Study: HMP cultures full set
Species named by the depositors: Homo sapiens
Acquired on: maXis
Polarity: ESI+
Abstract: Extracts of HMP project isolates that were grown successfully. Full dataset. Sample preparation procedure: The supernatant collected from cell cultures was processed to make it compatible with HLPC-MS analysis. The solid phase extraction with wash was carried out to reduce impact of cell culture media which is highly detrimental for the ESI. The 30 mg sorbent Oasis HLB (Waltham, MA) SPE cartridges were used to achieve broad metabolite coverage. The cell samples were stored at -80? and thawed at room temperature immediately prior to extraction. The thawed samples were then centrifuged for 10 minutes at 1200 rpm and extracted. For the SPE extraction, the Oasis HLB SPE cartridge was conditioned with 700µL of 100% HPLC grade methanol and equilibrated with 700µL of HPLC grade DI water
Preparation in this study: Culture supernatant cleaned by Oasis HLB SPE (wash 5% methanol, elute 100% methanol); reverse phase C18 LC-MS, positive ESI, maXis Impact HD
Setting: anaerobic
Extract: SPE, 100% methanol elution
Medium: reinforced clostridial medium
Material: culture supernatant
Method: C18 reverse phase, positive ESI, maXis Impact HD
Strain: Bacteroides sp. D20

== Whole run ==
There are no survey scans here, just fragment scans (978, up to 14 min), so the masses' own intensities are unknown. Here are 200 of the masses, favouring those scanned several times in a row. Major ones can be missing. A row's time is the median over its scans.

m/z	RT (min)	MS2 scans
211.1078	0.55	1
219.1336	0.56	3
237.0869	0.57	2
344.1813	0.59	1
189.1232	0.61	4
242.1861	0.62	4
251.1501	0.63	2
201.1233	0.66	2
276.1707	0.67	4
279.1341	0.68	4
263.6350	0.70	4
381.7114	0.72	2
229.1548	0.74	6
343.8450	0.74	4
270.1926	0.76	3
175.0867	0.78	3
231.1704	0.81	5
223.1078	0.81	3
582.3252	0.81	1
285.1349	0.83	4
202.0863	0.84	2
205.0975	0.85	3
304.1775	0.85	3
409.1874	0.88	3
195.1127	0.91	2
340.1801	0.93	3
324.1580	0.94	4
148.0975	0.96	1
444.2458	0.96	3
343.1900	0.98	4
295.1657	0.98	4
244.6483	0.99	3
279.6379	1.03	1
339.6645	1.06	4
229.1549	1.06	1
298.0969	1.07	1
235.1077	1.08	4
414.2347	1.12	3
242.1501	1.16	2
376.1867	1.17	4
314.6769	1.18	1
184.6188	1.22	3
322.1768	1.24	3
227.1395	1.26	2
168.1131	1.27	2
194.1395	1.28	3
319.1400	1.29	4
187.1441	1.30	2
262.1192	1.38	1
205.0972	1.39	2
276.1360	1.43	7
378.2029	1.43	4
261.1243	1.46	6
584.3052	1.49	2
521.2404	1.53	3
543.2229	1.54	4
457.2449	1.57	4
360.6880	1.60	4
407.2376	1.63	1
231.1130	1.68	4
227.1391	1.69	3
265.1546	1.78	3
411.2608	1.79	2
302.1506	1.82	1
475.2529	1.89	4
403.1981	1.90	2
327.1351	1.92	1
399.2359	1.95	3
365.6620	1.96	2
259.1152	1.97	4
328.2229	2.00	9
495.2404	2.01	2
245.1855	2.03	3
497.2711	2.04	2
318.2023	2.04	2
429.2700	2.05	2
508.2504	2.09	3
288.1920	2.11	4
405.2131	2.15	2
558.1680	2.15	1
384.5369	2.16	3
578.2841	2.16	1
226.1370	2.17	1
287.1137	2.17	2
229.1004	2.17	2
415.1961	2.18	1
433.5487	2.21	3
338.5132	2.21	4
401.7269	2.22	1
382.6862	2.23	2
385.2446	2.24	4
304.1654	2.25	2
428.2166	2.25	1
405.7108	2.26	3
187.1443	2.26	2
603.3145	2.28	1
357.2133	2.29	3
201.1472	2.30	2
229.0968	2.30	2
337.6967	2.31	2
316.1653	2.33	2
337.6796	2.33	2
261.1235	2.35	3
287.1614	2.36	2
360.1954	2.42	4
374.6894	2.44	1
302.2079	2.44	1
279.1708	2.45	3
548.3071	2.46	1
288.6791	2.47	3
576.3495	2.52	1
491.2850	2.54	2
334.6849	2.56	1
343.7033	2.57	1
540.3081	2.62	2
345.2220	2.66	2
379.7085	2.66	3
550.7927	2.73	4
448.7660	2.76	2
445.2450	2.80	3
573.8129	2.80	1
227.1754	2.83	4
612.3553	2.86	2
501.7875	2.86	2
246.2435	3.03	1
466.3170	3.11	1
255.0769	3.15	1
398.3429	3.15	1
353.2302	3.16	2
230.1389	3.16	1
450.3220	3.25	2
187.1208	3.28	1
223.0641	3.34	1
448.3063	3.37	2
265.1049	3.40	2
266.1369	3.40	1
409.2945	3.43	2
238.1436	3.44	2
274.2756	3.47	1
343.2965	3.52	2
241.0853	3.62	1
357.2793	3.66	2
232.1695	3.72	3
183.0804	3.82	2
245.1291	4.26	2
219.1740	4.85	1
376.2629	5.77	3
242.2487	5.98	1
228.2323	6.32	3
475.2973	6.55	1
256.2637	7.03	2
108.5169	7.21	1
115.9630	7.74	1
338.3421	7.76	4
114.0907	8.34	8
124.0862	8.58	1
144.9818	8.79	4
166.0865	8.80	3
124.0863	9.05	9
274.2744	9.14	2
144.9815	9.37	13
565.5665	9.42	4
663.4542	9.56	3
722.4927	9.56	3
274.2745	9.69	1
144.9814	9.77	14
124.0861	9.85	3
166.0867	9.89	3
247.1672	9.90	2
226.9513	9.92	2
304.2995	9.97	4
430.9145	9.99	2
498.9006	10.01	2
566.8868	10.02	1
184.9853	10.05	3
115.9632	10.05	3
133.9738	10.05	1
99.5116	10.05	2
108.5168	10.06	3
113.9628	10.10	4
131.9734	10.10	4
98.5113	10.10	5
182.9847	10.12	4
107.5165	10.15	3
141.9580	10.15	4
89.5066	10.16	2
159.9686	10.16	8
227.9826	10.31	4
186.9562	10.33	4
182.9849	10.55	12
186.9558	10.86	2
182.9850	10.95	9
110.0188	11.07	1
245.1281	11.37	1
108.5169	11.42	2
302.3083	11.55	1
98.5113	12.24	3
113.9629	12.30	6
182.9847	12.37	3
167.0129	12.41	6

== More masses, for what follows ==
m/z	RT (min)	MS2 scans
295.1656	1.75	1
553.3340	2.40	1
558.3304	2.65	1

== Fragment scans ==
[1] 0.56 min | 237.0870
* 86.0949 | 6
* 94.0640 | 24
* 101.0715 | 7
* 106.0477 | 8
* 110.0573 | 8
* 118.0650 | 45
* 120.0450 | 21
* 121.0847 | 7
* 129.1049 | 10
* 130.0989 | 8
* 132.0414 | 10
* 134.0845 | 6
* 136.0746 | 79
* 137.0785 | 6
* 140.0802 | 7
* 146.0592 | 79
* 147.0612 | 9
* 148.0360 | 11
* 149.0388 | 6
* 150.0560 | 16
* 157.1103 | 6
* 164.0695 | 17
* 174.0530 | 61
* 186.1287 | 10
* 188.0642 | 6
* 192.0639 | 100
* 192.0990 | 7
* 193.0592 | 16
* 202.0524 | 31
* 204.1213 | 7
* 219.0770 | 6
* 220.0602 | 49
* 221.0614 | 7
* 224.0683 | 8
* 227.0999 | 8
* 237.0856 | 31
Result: Formula C11H12N2O4, ion [M+H]+. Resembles Formylkynurenine (NC(CC(=O)c1ccccc1NC=O)C(=O)O) but not peak for peak; possibly an isomer.
Peak assignments:
m/z 237.0856 C11H13N2O4+ (precursor)
m/z 220.0602 C11H10NO4+ (loss of NH3)
m/z 192.0639 C10H10NO3+ (loss of CH3NO)
m/z 174.0530 C10H8NO2+ (loss of CH5NO2)
m/z 164.0695 C9H10NO2+ (loss of C2H3NO2)
m/z 146.0592 C9H8NO+ (loss of C2H5NO3)
m/z 136.0746 C8H10NO+
m/z 120.0450 C7H6NO+
m/z 118.0650 C8H8N+
m/z 94.0640 C6H8N+

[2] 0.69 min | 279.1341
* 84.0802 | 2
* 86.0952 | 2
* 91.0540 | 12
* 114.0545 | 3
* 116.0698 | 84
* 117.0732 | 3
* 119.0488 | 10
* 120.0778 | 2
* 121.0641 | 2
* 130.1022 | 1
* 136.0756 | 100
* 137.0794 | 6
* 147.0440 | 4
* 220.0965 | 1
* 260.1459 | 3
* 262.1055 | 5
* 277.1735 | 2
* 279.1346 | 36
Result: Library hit: tyrosyl-proline; C14H18N2O4; [M+H]+; NC(Cc1ccc(O)cc1)C(=O)N1CCCC1C(=O)O.
Peak assignments:
m/z 279.1346 C14H19N2O4+ (precursor)
m/z 262.1055 C14H16NO4+ (loss of NH3)
m/z 147.0440 C9H7O2+
m/z 136.0756 C8H10NO+ tyrosine immonium
m/z 121.0641 C8H9O+
m/z 119.0488 C8H7O+
m/z 116.0698 C5H10NO2+ from *N1CCCC1C(=O)O
m/z 114.0545 C5H8NO2+ from *N1CCCC1C(=O)O
m/z 91.0540 C7H7+ benzyl/tropylium
m/z 86.0952 C5H12N+
m/z 84.0802 C5H10N+

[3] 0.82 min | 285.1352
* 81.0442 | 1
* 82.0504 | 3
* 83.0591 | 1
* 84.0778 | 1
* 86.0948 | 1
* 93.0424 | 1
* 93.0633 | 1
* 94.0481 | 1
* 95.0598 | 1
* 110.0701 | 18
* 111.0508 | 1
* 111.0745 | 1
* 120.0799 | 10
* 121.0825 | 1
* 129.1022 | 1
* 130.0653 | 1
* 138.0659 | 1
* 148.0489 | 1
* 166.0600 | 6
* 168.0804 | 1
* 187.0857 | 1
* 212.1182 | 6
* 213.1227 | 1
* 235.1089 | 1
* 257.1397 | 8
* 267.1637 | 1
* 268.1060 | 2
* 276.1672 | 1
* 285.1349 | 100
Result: [M+H]+ of C15H16N4O2; probably CYCLO(-HIS-PHE), O=C1NC(Cc2cnc[nH]2)C(=O)NC1Cc1ccccc1 or a near isomer. Estimated probability 0.70.
Peak assignments:
m/z 285.1349 C15H17N4O2+ (precursor)
m/z 268.1060 C15H14N3O2+ (loss of NH3)
m/z 257.1397 C14H17N4O+ (loss of CO)
m/z 212.1182 C13H14N3+ (loss of C2H3NO2)
m/z 166.0600 C7H8N3O2+
m/z 138.0659 C6H8N3O+
m/z 130.0653 C9H8N+
m/z 120.0799 C8H10N+
m/z 110.0701 C5H8N3+
m/z 86.0948 C5H12N+
m/z 83.0591 C4H7N2+
m/z 81.0442 C4H5N2+

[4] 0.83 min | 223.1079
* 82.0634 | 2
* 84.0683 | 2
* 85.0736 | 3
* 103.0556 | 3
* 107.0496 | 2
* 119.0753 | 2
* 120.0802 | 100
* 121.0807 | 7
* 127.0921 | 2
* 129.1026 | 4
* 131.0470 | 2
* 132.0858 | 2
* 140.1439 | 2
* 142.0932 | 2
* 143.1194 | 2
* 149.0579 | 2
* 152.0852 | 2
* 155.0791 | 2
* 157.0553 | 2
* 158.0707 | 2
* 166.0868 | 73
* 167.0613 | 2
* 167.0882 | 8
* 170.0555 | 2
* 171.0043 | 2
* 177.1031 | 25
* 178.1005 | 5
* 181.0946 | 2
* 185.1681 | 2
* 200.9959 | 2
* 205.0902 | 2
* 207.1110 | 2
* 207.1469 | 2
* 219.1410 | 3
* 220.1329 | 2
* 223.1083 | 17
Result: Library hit: Glycyl-L-phenylalanine; C11H14N2O3; [M+H]+; NCC(=O)NC(Cc1ccccc1)C(=O)O.
Peak assignments:
m/z 223.1083 C11H15N2O3+ (precursor)
m/z 166.0868 C9H12NO2+ from *NC(Cc1ccccc1)C(=O)O
m/z 149.0579 C9H9O2+ from *C(Cc1ccccc1)C(=O)O
m/z 120.0802 C8H10N+ phenylalanine immonium

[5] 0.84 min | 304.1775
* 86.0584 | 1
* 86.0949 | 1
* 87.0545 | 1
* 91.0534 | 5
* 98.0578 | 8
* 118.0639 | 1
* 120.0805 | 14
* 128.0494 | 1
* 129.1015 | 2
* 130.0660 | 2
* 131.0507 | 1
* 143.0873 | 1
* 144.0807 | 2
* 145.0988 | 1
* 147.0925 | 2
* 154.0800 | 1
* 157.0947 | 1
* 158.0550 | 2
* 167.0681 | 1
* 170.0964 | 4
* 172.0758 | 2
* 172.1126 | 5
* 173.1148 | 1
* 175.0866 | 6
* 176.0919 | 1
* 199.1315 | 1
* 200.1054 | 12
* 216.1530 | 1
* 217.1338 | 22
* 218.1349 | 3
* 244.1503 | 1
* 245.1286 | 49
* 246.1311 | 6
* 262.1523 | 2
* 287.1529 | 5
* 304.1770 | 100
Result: [M+H]+ of C15H21N5O2; probably N=C(N)NCCCC1NC(=O)C(Cc2ccccc2)NC1=O or a near isomer. Estimated probability 0.73.
Peak assignments:
m/z 304.1770 C15H22N5O2+ (precursor)
m/z 245.1286 C14H17N2O2+ (loss of CH5N3)
m/z 217.1338 C13H17N2O+ (loss of C2H5N3O)
m/z 200.1054 C13H14NO+
m/z 175.0866 C10H11N2O+
m/z 172.1126 C12H14N+
m/z 170.0964 C12H12N+
m/z 129.1015 C6H13N2O+
m/z 120.0805 C8H10N+
m/z 91.0534 C7H7+

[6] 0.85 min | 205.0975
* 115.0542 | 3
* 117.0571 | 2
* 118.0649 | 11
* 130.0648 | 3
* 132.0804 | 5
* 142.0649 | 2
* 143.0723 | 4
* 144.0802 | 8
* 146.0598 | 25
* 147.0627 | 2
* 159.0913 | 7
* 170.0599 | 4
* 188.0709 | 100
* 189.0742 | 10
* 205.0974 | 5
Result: C11H12N2O2, seen as [M+H]+. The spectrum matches Tryptophan, NC(Cc1c[nH]c2ccccc12)C(=O)O (MSI level 2). Ambiguous: O=C(O)CNCc1c[nH]c2ccccc12 fits too.
Peak assignments:
m/z 205.0974 C11H13N2O2+ (precursor)
m/z 188.0709 C11H10NO2+ (loss of NH3)
m/z 170.0599 C11H8NO+ (loss of H2O + NH3)
m/z 159.0913 C10H11N2+ (loss of CH2O2)
m/z 146.0598 C9H8NO+ (loss of C2H5NO)
m/z 144.0802 C10H10N+ (loss of CH3NO2)
m/z 142.0649 C10H8N+ (loss of CH5NO2)
m/z 132.0804 C9H10N+ (loss of C2H3NO2)
m/z 130.0648 C9H8N+ (loss of C2H5NO2)
m/z 118.0649 C8H8N+ (loss of C3H5NO2)
m/z 115.0542 C9H7+ (loss of C2H6N2O2)

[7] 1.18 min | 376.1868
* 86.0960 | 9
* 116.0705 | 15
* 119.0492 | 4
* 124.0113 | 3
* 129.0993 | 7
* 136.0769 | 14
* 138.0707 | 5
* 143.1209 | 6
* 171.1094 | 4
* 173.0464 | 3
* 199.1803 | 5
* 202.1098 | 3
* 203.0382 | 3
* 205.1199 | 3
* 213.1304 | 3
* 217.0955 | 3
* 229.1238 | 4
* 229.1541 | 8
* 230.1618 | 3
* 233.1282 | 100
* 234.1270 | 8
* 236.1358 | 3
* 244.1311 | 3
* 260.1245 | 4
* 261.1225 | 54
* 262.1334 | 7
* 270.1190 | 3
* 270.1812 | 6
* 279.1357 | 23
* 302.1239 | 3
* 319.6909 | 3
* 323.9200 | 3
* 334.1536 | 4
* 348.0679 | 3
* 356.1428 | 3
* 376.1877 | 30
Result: [M+H]+ of C19H25N3O5; probably Pro-Tyr-Pro, O=C(NC(Cc1ccc(O)cc1)C(=O)N1CCCC1C(=O)O)C1CCCN1 or a near isomer. Estimated probability 0.70.
Peak assignments:
m/z 376.1877 C19H26N3O5+ (precursor)
m/z 279.1357 C17H17N3O+•
m/z 262.1334 C17H16N3+
m/z 261.1225 C14H17N2O3+
m/z 234.1270 C17H16N+
m/z 233.1282 C13H17N2O2+
m/z 229.1541 C11H21N2O3+
m/z 119.0492 C8H7O+
m/z 116.0705 C5H10NO2+
m/z 86.0960 C5H12N+

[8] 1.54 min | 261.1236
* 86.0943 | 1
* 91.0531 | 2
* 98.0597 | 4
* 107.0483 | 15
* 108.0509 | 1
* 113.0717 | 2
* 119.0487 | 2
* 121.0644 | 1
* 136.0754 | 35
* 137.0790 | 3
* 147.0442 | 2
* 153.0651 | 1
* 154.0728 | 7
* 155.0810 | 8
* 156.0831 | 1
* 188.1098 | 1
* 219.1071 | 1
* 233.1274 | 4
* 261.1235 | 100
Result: Level 3: C14H16N2O3 | [M+H]+ | cyclo(tyrosyl-prolyl) or isomer | O=C1C(Cc2ccc(O)cc2)N=C(O)C2CCCN12.
Peak assignments:
m/z 261.1235 C14H17N2O3+ (precursor)
m/z 233.1274 C13H17N2O2+ (loss of CO)
m/z 155.0810 C7H11N2O2+
m/z 154.0728 C7H10N2O2+•
m/z 153.0651 C7H9N2O2+
m/z 147.0442 C9H7O2+
m/z 136.0754 C8H10NO+
m/z 119.0487 C8H7O+
m/z 113.0717 C5H9N2O+
m/z 107.0483 C7H7O+
m/z 98.0597 C5H8NO+
m/z 91.0531 C7H7+

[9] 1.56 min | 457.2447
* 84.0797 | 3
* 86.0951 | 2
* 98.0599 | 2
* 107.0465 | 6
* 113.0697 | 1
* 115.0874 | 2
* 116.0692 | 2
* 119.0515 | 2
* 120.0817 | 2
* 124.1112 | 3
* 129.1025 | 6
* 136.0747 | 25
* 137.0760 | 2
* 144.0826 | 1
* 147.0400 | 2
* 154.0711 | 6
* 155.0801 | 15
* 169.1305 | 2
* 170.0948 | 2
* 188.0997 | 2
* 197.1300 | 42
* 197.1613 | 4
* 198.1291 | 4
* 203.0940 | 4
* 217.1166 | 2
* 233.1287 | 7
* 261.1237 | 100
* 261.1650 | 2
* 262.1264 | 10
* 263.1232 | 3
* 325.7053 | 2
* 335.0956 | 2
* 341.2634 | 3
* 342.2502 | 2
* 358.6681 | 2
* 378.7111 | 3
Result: Tentatively Mabetailiamide, CC(C)C1NC(=O)C2CCCN2C(=O)C(Cc2ccc(O)cc2)NC(=O)C2CCCN2C1=O or a related isomer (C24H32N4O5, [M+H]+). Estimated probability 0.58.
Peak assignments:
m/z 261.1237 C14H17N2O3+
m/z 233.1287 C13H17N2O2+
m/z 155.0801 C7H11N2O2+
m/z 154.0711 C4H12NO5+
m/z 136.0747 C8H10NO+
m/z 129.1025 C6H13N2O+

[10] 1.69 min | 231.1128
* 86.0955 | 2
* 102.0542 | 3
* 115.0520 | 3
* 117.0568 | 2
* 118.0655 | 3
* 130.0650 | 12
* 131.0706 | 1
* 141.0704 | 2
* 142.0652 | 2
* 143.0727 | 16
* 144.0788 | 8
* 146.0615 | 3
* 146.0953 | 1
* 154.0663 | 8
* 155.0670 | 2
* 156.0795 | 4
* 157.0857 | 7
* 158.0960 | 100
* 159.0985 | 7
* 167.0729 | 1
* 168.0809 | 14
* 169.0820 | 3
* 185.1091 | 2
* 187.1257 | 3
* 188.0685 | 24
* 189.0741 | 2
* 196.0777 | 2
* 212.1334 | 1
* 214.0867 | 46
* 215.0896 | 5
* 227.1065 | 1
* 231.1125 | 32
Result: [M+H]+ of Tetrahydroharman-3-carboxylic acid (C13H14N2O2); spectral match. CC1NC(C(=O)O)Cc2c1[nH]c1ccccc21.
Peak assignments:
m/z 231.1125 C13H15N2O2+ (precursor)
m/z 214.0867 C13H12NO2+ (loss of NH3)
m/z 188.0685 C11H10NO2+ (loss of C2H5N)
m/z 168.0809 C12H10N+ (loss of CH5NO2)
m/z 158.0960 C11H12N+ (loss of C2H3NO2)
m/z 143.0727 C10H9N+•
m/z 130.0650 C9H8N+ indolylmethyl (quinolinium)
m/z 102.0542 C4H8NO2+

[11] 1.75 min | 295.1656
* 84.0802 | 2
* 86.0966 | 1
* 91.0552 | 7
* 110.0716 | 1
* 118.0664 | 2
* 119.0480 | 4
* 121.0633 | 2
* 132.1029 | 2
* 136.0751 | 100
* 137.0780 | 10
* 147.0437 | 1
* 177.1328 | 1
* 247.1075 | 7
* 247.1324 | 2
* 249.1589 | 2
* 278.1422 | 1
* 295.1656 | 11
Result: [M+H]+ of C15H22N2O4: H-Tyr-Leu-OH, CC(C)CC(NC(=O)C(N)Cc1ccc(O)cc1)C(=O)O, or an isomer much like it. Estimated probability 0.94.
Chance of each structure for C15H22N2O4 [M+H]+:
H-Tyr-Leu-OH, CC(C)CC(NC(=O)C(N)Cc1ccc(O)cc1)C(=O)O, p=0.40
H-Tyr-Ile-OH, CCC(C)C(NC(=O)C(N)Cc1ccc(O)cc1)C(=O)O, p=0.09
not listed, p=0.51
Peak assignments:
m/z 295.1656 C15H23N2O4+ (precursor)
m/z 247.1075 C13H15N2O3+
m/z 136.0751 C8H10NO+
m/z 119.0480 C8H7O+

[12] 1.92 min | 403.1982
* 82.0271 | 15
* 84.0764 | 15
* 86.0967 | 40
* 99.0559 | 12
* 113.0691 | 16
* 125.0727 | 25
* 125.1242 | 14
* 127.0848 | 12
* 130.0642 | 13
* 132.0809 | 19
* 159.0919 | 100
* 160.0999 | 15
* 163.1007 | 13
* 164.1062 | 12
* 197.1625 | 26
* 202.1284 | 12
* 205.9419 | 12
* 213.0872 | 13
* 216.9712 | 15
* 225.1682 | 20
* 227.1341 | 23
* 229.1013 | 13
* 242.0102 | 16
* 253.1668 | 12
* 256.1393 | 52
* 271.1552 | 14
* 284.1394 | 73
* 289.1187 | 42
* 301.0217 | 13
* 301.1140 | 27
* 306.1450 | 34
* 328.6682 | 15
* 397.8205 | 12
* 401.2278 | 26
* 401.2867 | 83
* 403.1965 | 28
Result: Tentatively CC(O)C(NC(=O)C(Cc1c[nH]c2ccccc12)NC(=O)C1CCCN1)C(=O)O or a related isomer (C20H26N4O5, [M+H]+). Estimated probability 0.57. Likely class: Carboxylic acids and derivatives. This scan alone may not settle the call.
Peak assignments:
m/z 403.1965 C20H27N4O5+ (precursor)
m/z 289.1187 C15H17N2O4+
m/z 271.1552 C15H19N4O+
m/z 256.1393 C12H20N2O4+•
m/z 229.1013 C18H13+
m/z 227.1341 C6H19N4O5+
m/z 213.0872 C9H13N2O4+
m/z 197.1625 C11H21N2O+
m/z 164.1062 C10H14NO+
m/z 160.0999 C10H12N2+•
m/z 159.0919 C10H11N2+
m/z 132.0809 C9H10N+
m/z 130.0642 C9H8N+
m/z 99.0559 C4H7N2O+
m/z 86.0967 C5H12N+

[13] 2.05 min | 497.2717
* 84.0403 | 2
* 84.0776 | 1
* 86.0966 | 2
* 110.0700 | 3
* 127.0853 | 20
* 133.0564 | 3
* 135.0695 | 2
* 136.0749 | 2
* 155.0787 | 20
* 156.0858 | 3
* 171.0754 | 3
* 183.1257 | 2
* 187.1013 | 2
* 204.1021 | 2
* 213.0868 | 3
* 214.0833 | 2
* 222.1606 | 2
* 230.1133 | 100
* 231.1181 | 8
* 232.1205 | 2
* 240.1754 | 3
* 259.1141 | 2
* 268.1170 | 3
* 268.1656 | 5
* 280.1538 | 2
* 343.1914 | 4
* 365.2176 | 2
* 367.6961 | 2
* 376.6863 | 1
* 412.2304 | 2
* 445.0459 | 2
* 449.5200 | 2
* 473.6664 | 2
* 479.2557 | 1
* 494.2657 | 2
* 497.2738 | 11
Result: Tentatively CCC(C)C(NC(=O)C1CCCN1C(=O)CN)C(=O)N1CCCC1C(=O)NC(CC(N)=O)C(=O)O or a related isomer (C22H36N6O7, [M+H]+). Estimated probability 0.52.
Peak assignments:
m/z 497.2738 C22H37N6O7+ (precursor)
m/z 268.1656 C13H22N3O3+
m/z 230.1133 C9H16N3O4+
m/z 155.0787 C5H9N5O+•
m/z 127.0853 C6H11N2O+

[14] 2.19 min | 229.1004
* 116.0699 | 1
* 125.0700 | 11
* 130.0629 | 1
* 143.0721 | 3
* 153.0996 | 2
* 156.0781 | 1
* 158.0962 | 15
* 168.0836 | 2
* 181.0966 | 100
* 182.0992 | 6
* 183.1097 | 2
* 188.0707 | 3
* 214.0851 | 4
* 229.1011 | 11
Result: Tentatively cyclo(methionylpropyl), CSCCC1NC(=O)C2CCCN2C1=O or a related isomer (C10H16N2O2S, [M+H]+). Estimated probability 0.64. Likely class: Carboxylic acids and derivatives.
Peak assignments:
m/z 229.1011 C10H17N2O2S+ (precursor)
m/z 181.0966 C9H13N2O2+ (loss of CH4S)
m/z 125.0700 C6H9N2O+

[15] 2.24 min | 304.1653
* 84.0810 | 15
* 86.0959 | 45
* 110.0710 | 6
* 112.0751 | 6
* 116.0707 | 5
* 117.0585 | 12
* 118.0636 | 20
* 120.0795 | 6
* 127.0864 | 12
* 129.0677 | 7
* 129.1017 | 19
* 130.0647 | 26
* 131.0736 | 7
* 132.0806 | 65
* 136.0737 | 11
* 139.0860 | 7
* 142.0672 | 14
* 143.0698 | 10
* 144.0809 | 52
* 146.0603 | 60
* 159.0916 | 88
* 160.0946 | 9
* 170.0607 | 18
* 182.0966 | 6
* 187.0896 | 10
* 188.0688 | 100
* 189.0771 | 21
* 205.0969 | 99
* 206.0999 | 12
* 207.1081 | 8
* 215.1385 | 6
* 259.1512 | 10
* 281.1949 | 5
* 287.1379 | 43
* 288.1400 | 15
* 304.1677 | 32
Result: Tentatively tryptophylvaline, CC(C)C(NC(=O)C(N)Cc1c[nH]c2ccccc12)C(=O)O or a related isomer (C16H21N3O3, [M+H]+). Estimated probability 0.55.
Peak assignments:
m/z 304.1677 C16H22N3O3+ (precursor)
m/z 287.1379 C16H19N2O3+ (loss of NH3)
m/z 215.1385 C10H19N2O3+ (loss of C6H3N)
m/z 205.0969 C11H13N2O2+ (loss of C5H9NO)
m/z 189.0771 C11H11NO2+•
m/z 188.0688 C11H10NO2+
m/z 182.0966 C13H12N+
m/z 159.0916 C10H11N2+
m/z 146.0603 C9H8NO+
m/z 144.0809 C10H10N+
m/z 143.0698 C7H11O3+
m/z 139.0860 C7H11N2O+
m/z 132.0806 C9H10N+
m/z 130.0647 C9H8N+
m/z 129.1017 C6H13N2O+
m/z 127.0864 C6H11N2O+
m/z 120.0795 C8H10N+
m/z 118.0636 C8H8N+
m/z 116.0707 C5H10NO2+
m/z 112.0751 C6H10NO+
m/z 110.0710 C5H8N3+
m/z 86.0959 C5H12N+
m/z 84.0810 C5H10N+

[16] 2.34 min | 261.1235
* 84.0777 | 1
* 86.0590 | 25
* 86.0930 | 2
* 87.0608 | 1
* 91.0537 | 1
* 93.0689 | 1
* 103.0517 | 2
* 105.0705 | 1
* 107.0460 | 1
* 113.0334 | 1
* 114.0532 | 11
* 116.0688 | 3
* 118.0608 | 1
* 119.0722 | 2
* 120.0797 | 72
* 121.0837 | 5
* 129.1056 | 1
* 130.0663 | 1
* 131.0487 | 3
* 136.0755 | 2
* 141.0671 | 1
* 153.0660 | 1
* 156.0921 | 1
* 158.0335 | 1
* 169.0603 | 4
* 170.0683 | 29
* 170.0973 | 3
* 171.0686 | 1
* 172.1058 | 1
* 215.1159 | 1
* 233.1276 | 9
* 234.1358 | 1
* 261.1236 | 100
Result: C14H16N2O3, [M+H]+: cyclo(Phe-4-Hyp) or an isomer (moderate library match). O=C1NC(Cc2ccccc2)C(=O)N2CC(O)CC12.
Peak assignments:
m/z 261.1236 C14H17N2O3+ (precursor)
m/z 233.1276 C13H17N2O2+ (loss of CO)
m/z 215.1159 C13H15N2O+ (loss of CH2O2)
m/z 170.0683 C7H10N2O3+•
m/z 131.0487 C9H7O+
m/z 120.0797 C8H10N+

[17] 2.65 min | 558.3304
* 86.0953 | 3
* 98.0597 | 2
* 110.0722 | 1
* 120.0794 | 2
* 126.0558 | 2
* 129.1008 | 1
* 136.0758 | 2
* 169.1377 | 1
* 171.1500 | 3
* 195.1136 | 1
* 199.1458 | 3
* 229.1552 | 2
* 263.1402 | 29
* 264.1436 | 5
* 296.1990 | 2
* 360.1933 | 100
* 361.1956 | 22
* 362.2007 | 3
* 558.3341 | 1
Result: [M+H]+ of C29H43N5O6; probably CC(C)C(N)C(=O)NC(C(=O)N1CCCC1C(=O)N1CCCC1C(=O)NC(Cc1ccccc1)C(=O)O)C(C)C or a near isomer. Estimated probability 0.78.
Peak assignments:
m/z 360.1933 C21H28O5+•

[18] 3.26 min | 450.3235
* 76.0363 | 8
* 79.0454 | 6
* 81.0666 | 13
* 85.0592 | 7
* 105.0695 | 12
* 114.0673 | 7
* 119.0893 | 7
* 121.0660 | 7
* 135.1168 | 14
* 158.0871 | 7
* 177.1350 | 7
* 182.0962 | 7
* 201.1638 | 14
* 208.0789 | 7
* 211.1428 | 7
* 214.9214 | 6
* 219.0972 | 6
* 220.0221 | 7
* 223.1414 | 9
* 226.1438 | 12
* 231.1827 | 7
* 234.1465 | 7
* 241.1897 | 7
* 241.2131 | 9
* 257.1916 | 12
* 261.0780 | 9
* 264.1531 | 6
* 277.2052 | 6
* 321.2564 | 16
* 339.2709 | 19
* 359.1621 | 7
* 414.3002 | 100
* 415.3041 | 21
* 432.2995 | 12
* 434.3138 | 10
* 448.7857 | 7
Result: [M+H]+ of C26H43NO5: Glycoursodeoxycholic acid, CC(CCC(=O)NCC(=O)O)C1CCC2C3C(O)CC4CC(O)CCC4(C)C3CCC12C, or an isomer much like it. Estimated probability 0.93.
Chance of each structure for C26H43NO5 [M+H]+:
Glycoursodeoxycholic acid, CC(CCC(=O)NCC(=O)O)C1CCC2C3C(O)CC4CC(O)CCC4(C)C3CCC12C, p=0.16
glycodeoxycholic acid, CC(CCC(=O)NCC(=O)O)C1CCC2C3CCC4CC(O)CCC4(C)C3CC(O)C12C, p=0.10
Glycohyodeoxycholic acid, CC(CCC(=O)NCC(=O)O)C1CCC2C3CC(O)C4CC(O)CCC4(C)C3CCC12C, p=0.07
not listed, p=0.67
Peak assignments:
m/z 414.3002 C26H40NO3+ (loss of 2 H2O)
m/z 321.2564 C24H33+
m/z 234.1465 C14H20NO2+
m/z 226.1438 C12H20NO3+
m/z 201.1638 C15H21+
m/z 182.0962 C13H12N+
m/z 135.1168 C10H15+
m/z 105.0695 C8H9+

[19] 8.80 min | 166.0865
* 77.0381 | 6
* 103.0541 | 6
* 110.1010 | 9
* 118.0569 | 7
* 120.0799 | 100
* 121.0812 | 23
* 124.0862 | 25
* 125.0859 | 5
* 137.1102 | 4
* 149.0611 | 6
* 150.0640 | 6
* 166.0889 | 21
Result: Likely Phenylalanine, NC(Cc1ccccc1)C(=O)O (C9H11NO2, [M+H]+). Estimated probability 0.86.
Chance of each structure for C9H11NO2 [M+H]+:
Phenylalanine, NC(Cc1ccccc1)C(=O)O, p=0.86
not listed, p=0.14
Peak assignments:
m/z 120.0799 C8H10N+ phenylalanine immonium
m/z 103.0541 C8H7+ (loss of CH5NO2)
m/z 77.0381 C6H5+ phenyl

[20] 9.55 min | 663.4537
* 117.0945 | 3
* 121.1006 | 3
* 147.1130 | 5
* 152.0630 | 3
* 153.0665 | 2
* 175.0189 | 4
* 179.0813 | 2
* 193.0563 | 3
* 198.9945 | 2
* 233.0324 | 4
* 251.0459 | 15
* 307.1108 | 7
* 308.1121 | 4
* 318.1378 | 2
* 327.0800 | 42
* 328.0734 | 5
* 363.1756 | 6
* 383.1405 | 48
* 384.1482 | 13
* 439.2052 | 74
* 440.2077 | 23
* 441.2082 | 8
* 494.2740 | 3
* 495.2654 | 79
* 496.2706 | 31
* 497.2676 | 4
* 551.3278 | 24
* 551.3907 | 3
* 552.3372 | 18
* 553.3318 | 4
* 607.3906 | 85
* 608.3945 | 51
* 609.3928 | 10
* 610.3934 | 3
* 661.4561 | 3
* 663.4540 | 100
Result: Putatively Tris(2,4-di-tert-butylphenyl)phosphate (C42H63O4P, [M+H]+): CC(C)(C)c1ccc(OP(=O)(Oc2ccc(C(C)(C)C)cc2C(C)(C)C)Oc2ccc(C(C)(C)C)cc2C(C)(C)C)c(C(C)(C)C)c1.
Peak assignments:
m/z 663.4540 C42H64O4P+ (precursor)
m/z 608.3945 C38H57O4P+•
m/z 607.3906 C38H56O4P+ (loss of C4H8)
m/z 552.3372 C34H49O4P+•
m/z 551.3278 C34H48O4P+
m/z 495.2654 C30H40O4P+
m/z 384.1482 C22H25O4P+•
m/z 383.1405 C22H24O4P+

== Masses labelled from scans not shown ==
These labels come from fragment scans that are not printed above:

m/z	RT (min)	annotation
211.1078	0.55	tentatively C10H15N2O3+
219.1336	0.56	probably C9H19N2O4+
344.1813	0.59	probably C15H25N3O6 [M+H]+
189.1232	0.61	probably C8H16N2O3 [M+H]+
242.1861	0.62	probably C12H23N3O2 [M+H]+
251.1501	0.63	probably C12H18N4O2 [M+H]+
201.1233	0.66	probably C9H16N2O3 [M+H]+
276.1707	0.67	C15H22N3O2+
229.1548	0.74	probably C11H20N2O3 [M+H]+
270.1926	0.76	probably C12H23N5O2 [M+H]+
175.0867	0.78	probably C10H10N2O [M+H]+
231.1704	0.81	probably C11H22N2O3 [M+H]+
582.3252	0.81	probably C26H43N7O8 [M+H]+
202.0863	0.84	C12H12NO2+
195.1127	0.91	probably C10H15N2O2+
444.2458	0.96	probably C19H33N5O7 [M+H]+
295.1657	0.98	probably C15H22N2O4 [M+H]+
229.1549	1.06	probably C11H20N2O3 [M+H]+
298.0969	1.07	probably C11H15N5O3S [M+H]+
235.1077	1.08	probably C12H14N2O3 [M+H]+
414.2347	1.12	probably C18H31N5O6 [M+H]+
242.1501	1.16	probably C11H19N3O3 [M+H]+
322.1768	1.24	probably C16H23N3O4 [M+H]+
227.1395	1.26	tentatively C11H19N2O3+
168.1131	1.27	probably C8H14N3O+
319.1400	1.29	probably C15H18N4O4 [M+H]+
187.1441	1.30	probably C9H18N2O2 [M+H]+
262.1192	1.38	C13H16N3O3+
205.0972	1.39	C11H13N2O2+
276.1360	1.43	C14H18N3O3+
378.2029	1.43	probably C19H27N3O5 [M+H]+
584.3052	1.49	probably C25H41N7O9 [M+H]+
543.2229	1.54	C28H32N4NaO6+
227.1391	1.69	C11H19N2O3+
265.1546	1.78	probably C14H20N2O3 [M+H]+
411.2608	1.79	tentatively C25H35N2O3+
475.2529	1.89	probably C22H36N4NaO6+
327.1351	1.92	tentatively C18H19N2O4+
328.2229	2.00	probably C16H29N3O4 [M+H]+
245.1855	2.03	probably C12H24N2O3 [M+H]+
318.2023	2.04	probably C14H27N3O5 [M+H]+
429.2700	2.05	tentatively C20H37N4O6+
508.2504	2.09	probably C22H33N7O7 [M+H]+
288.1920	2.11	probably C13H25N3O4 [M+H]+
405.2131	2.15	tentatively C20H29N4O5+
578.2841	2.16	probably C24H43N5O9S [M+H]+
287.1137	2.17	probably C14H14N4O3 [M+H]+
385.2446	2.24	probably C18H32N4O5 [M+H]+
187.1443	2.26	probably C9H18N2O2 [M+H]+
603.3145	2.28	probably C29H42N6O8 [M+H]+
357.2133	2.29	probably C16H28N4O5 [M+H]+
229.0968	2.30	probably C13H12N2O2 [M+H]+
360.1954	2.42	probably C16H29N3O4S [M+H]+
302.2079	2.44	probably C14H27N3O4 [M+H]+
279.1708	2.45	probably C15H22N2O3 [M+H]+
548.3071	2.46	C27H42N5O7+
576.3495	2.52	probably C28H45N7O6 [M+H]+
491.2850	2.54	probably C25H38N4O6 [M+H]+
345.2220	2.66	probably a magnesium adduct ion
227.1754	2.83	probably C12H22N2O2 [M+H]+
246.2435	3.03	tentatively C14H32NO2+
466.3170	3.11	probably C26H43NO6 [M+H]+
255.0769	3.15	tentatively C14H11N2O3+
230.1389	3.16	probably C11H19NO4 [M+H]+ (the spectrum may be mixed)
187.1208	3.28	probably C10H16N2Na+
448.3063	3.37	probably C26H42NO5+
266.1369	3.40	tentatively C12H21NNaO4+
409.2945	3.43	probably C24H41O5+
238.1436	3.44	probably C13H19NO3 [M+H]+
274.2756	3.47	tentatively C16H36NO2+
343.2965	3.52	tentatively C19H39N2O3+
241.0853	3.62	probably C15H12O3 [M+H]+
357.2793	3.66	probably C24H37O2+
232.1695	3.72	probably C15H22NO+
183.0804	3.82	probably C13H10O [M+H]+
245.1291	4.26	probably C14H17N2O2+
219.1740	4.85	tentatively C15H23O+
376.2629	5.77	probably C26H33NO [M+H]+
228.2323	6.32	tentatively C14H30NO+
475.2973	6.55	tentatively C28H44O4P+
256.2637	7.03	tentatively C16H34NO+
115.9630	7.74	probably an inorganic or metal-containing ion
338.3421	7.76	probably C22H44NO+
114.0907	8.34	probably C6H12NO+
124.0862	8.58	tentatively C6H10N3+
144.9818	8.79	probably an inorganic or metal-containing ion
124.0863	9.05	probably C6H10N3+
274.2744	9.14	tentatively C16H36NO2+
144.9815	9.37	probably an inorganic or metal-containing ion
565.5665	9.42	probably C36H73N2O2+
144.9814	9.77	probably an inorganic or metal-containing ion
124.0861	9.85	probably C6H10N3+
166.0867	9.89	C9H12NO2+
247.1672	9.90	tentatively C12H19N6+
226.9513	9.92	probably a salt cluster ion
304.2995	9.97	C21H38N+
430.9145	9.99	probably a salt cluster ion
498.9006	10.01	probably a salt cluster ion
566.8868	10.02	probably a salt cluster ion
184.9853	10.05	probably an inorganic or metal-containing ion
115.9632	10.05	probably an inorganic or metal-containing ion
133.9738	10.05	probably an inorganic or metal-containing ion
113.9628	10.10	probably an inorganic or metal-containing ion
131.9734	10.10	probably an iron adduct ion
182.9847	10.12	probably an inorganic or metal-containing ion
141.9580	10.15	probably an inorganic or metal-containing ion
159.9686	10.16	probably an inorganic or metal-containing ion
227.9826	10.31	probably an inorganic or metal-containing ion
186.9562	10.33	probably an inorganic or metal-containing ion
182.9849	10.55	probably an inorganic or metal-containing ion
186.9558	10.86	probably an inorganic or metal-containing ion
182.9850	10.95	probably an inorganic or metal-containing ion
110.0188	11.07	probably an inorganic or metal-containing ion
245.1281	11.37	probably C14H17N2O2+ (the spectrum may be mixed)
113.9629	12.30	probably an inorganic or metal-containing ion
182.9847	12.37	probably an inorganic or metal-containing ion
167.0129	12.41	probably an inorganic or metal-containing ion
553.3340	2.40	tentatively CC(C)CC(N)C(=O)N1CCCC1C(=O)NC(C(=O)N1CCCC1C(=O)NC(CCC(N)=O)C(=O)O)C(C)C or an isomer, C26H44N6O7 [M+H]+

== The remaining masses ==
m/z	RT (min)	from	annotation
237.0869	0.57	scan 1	tentatively Formylkynurenine or an isomer, C11H12N2O4 [M+H]+
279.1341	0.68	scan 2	putatively tyrosyl-proline, C14H18N2O4 [M+H]+
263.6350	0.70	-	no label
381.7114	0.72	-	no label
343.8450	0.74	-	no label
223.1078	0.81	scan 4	putatively Glycyl-L-phenylalanine, C11H14N2O3 [M+H]+
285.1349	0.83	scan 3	likely CYCLO(-HIS-PHE) or an isomer, C15H16N4O2 [M+H]+
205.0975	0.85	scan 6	putatively Tryptophan or an isomer, C11H12N2O2 [M+H]+
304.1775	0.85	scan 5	likely N=C(N)NCCCC1NC(=O)C(Cc2ccccc2)NC1=O or an isomer, C15H21N5O2 [M+H]+
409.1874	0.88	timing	probably [2M+H]+ of the molecule that gives 205.0975 (putatively Tryptophan or an isomer)
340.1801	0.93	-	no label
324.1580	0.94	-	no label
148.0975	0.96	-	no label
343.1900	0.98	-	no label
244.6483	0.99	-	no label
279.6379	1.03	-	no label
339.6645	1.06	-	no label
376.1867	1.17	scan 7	likely Pro-Tyr-Pro or an isomer, C19H25N3O5 [M+H]+
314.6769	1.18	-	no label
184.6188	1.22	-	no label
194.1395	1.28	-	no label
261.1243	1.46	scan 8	tentatively cyclo(tyrosyl-prolyl) or an isomer, C14H16N2O3 [M+H]+
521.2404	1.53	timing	probably [2M+H]+ of the molecule that gives 261.1243 (tentatively cyclo(tyrosyl-prolyl) or an isomer)
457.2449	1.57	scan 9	tentatively Mabetailiamide or an isomer, C24H32N4O5 [M+H]+
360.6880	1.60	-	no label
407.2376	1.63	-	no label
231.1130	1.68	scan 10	putatively Tetrahydroharman-3-carboxylic acid, C13H14N2O2 [M+H]+
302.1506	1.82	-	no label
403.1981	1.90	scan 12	tentatively CC(O)C(NC(=O)C(Cc1c[nH]c2ccccc12)NC(=O)C1CCCN1)C(=O)O or an isomer, C20H26N4O5 [M+H]+
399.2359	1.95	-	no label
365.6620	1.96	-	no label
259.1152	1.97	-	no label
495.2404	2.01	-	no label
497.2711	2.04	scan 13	tentatively CCC(C)C(NC(=O)C1CCCN1C(=O)CN)C(=O)N1CCCC1C(=O)NC(CC(N)=O)C(=O)O or an isomer, C22H36N6O7 [M+H]+
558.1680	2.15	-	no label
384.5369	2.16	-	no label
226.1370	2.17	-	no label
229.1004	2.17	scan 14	tentatively cyclo(methionylpropyl) or an isomer, C10H16N2O2S [M+H]+
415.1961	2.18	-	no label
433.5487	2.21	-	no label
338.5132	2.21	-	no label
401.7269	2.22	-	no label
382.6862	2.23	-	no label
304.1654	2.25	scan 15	tentatively tryptophylvaline or an isomer, C16H21N3O3 [M+H]+
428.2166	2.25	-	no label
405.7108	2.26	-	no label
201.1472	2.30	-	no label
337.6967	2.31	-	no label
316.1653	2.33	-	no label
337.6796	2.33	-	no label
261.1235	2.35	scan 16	tentatively cyclo(Phe-4-Hyp) or an isomer, C14H16N2O3 [M+H]+
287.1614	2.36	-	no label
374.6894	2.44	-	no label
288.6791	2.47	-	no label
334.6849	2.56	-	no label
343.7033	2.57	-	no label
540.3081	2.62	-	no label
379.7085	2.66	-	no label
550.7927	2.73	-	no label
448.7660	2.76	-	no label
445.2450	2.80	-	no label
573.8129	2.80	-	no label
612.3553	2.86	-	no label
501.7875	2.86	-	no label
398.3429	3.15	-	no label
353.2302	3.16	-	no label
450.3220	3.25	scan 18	Glycoursodeoxycholic acid or an isomer, C26H43NO5 [M+H]+
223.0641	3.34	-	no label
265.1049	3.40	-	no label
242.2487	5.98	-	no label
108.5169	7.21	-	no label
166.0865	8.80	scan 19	likely Phenylalanine, C9H11NO2 [M+H]+
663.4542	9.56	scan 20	putatively Tris(2,4-di-tert-butylphenyl)phosphate, C42H63O4P [M+H]+, usually a lab contaminant
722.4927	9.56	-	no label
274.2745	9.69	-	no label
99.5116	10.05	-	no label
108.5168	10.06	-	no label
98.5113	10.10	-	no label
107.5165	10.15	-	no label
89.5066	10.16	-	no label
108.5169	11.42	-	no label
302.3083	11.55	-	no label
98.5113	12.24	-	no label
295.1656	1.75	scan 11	H-Tyr-Leu-OH or an isomer, C15H22N2O4 [M+H]+
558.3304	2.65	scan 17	likely CC(C)C(N)C(=O)NC(C(=O)N1CCCC1C(=O)N1CCCC1C(=O)NC(Cc1ccccc1)C(=O)O)C(C)C or an isomer, C29H43N5O6 [M+H]+

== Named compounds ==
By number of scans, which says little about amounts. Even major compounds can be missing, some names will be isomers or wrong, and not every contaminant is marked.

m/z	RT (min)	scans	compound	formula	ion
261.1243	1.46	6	tentatively cyclo(tyrosyl-prolyl) or an isomer	C14H16N2O3	[M+H]+
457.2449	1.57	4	tentatively Mabetailiamide or an isomer	C24H32N4O5	[M+H]+
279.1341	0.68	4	putatively tyrosyl-proline	C14H18N2O4	[M+H]+
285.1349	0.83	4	likely CYCLO(-HIS-PHE) or an isomer	C15H16N4O2	[M+H]+
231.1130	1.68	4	putatively Tetrahydroharman-3-carboxylic acid	C13H14N2O2	[M+H]+
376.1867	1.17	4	likely Pro-Tyr-Pro or an isomer	C19H25N3O5	[M+H]+
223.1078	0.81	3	putatively Glycyl-L-phenylalanine	C11H14N2O3	[M+H]+
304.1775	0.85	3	likely N=C(N)NCCCC1NC(=O)C(Cc2ccccc2)NC1=O or an isomer	C15H21N5O2	[M+H]+
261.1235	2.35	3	tentatively cyclo(Phe-4-Hyp) or an isomer	C14H16N2O3	[M+H]+
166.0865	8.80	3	likely Phenylalanine	C9H11NO2	[M+H]+
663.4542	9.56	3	putatively Tris(2,4-di-tert-butylphenyl)phosphate, usually a lab contaminant	C42H63O4P	[M+H]+
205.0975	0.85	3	putatively Tryptophan or an isomer	C11H12N2O2	[M+H]+
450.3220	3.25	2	Glycoursodeoxycholic acid or an isomer	C26H43NO5	[M+H]+
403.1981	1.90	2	tentatively CC(O)C(NC(=O)C(Cc1c[nH]c2ccccc12)NC(=O)C1CCCN1)C(=O)O or an isomer	C20H26N4O5	[M+H]+
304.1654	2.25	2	tentatively tryptophylvaline or an isomer	C16H21N3O3	[M+H]+
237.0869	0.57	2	tentatively Formylkynurenine or an isomer	C11H12N2O4	[M+H]+
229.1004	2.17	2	tentatively cyclo(methionylpropyl) or an isomer	C10H16N2O2S	[M+H]+
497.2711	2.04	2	tentatively CCC(C)C(NC(=O)C1CCCN1C(=O)CN)C(=O)N1CCCC1C(=O)NC(CC(N)=O)C(=O)O or an isomer	C22H36N6O7	[M+H]+
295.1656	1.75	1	H-Tyr-Leu-OH or an isomer	C15H22N2O4	[M+H]+
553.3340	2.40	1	tentatively CC(C)CC(N)C(=O)N1CCCC1C(=O)NC(C(=O)N1CCCC1C(=O)NC(CCC(N)=O)C(=O)O)C(C)C or an isomer	C26H44N6O7	[M+H]+
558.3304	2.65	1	likely CC(C)C(N)C(=O)NC(C(=O)N1CCCC1C(=O)N1CCCC1C(=O)NC(Cc1ccccc1)C(=O)O)C(C)C or an isomer	C29H43N5O6	[M+H]+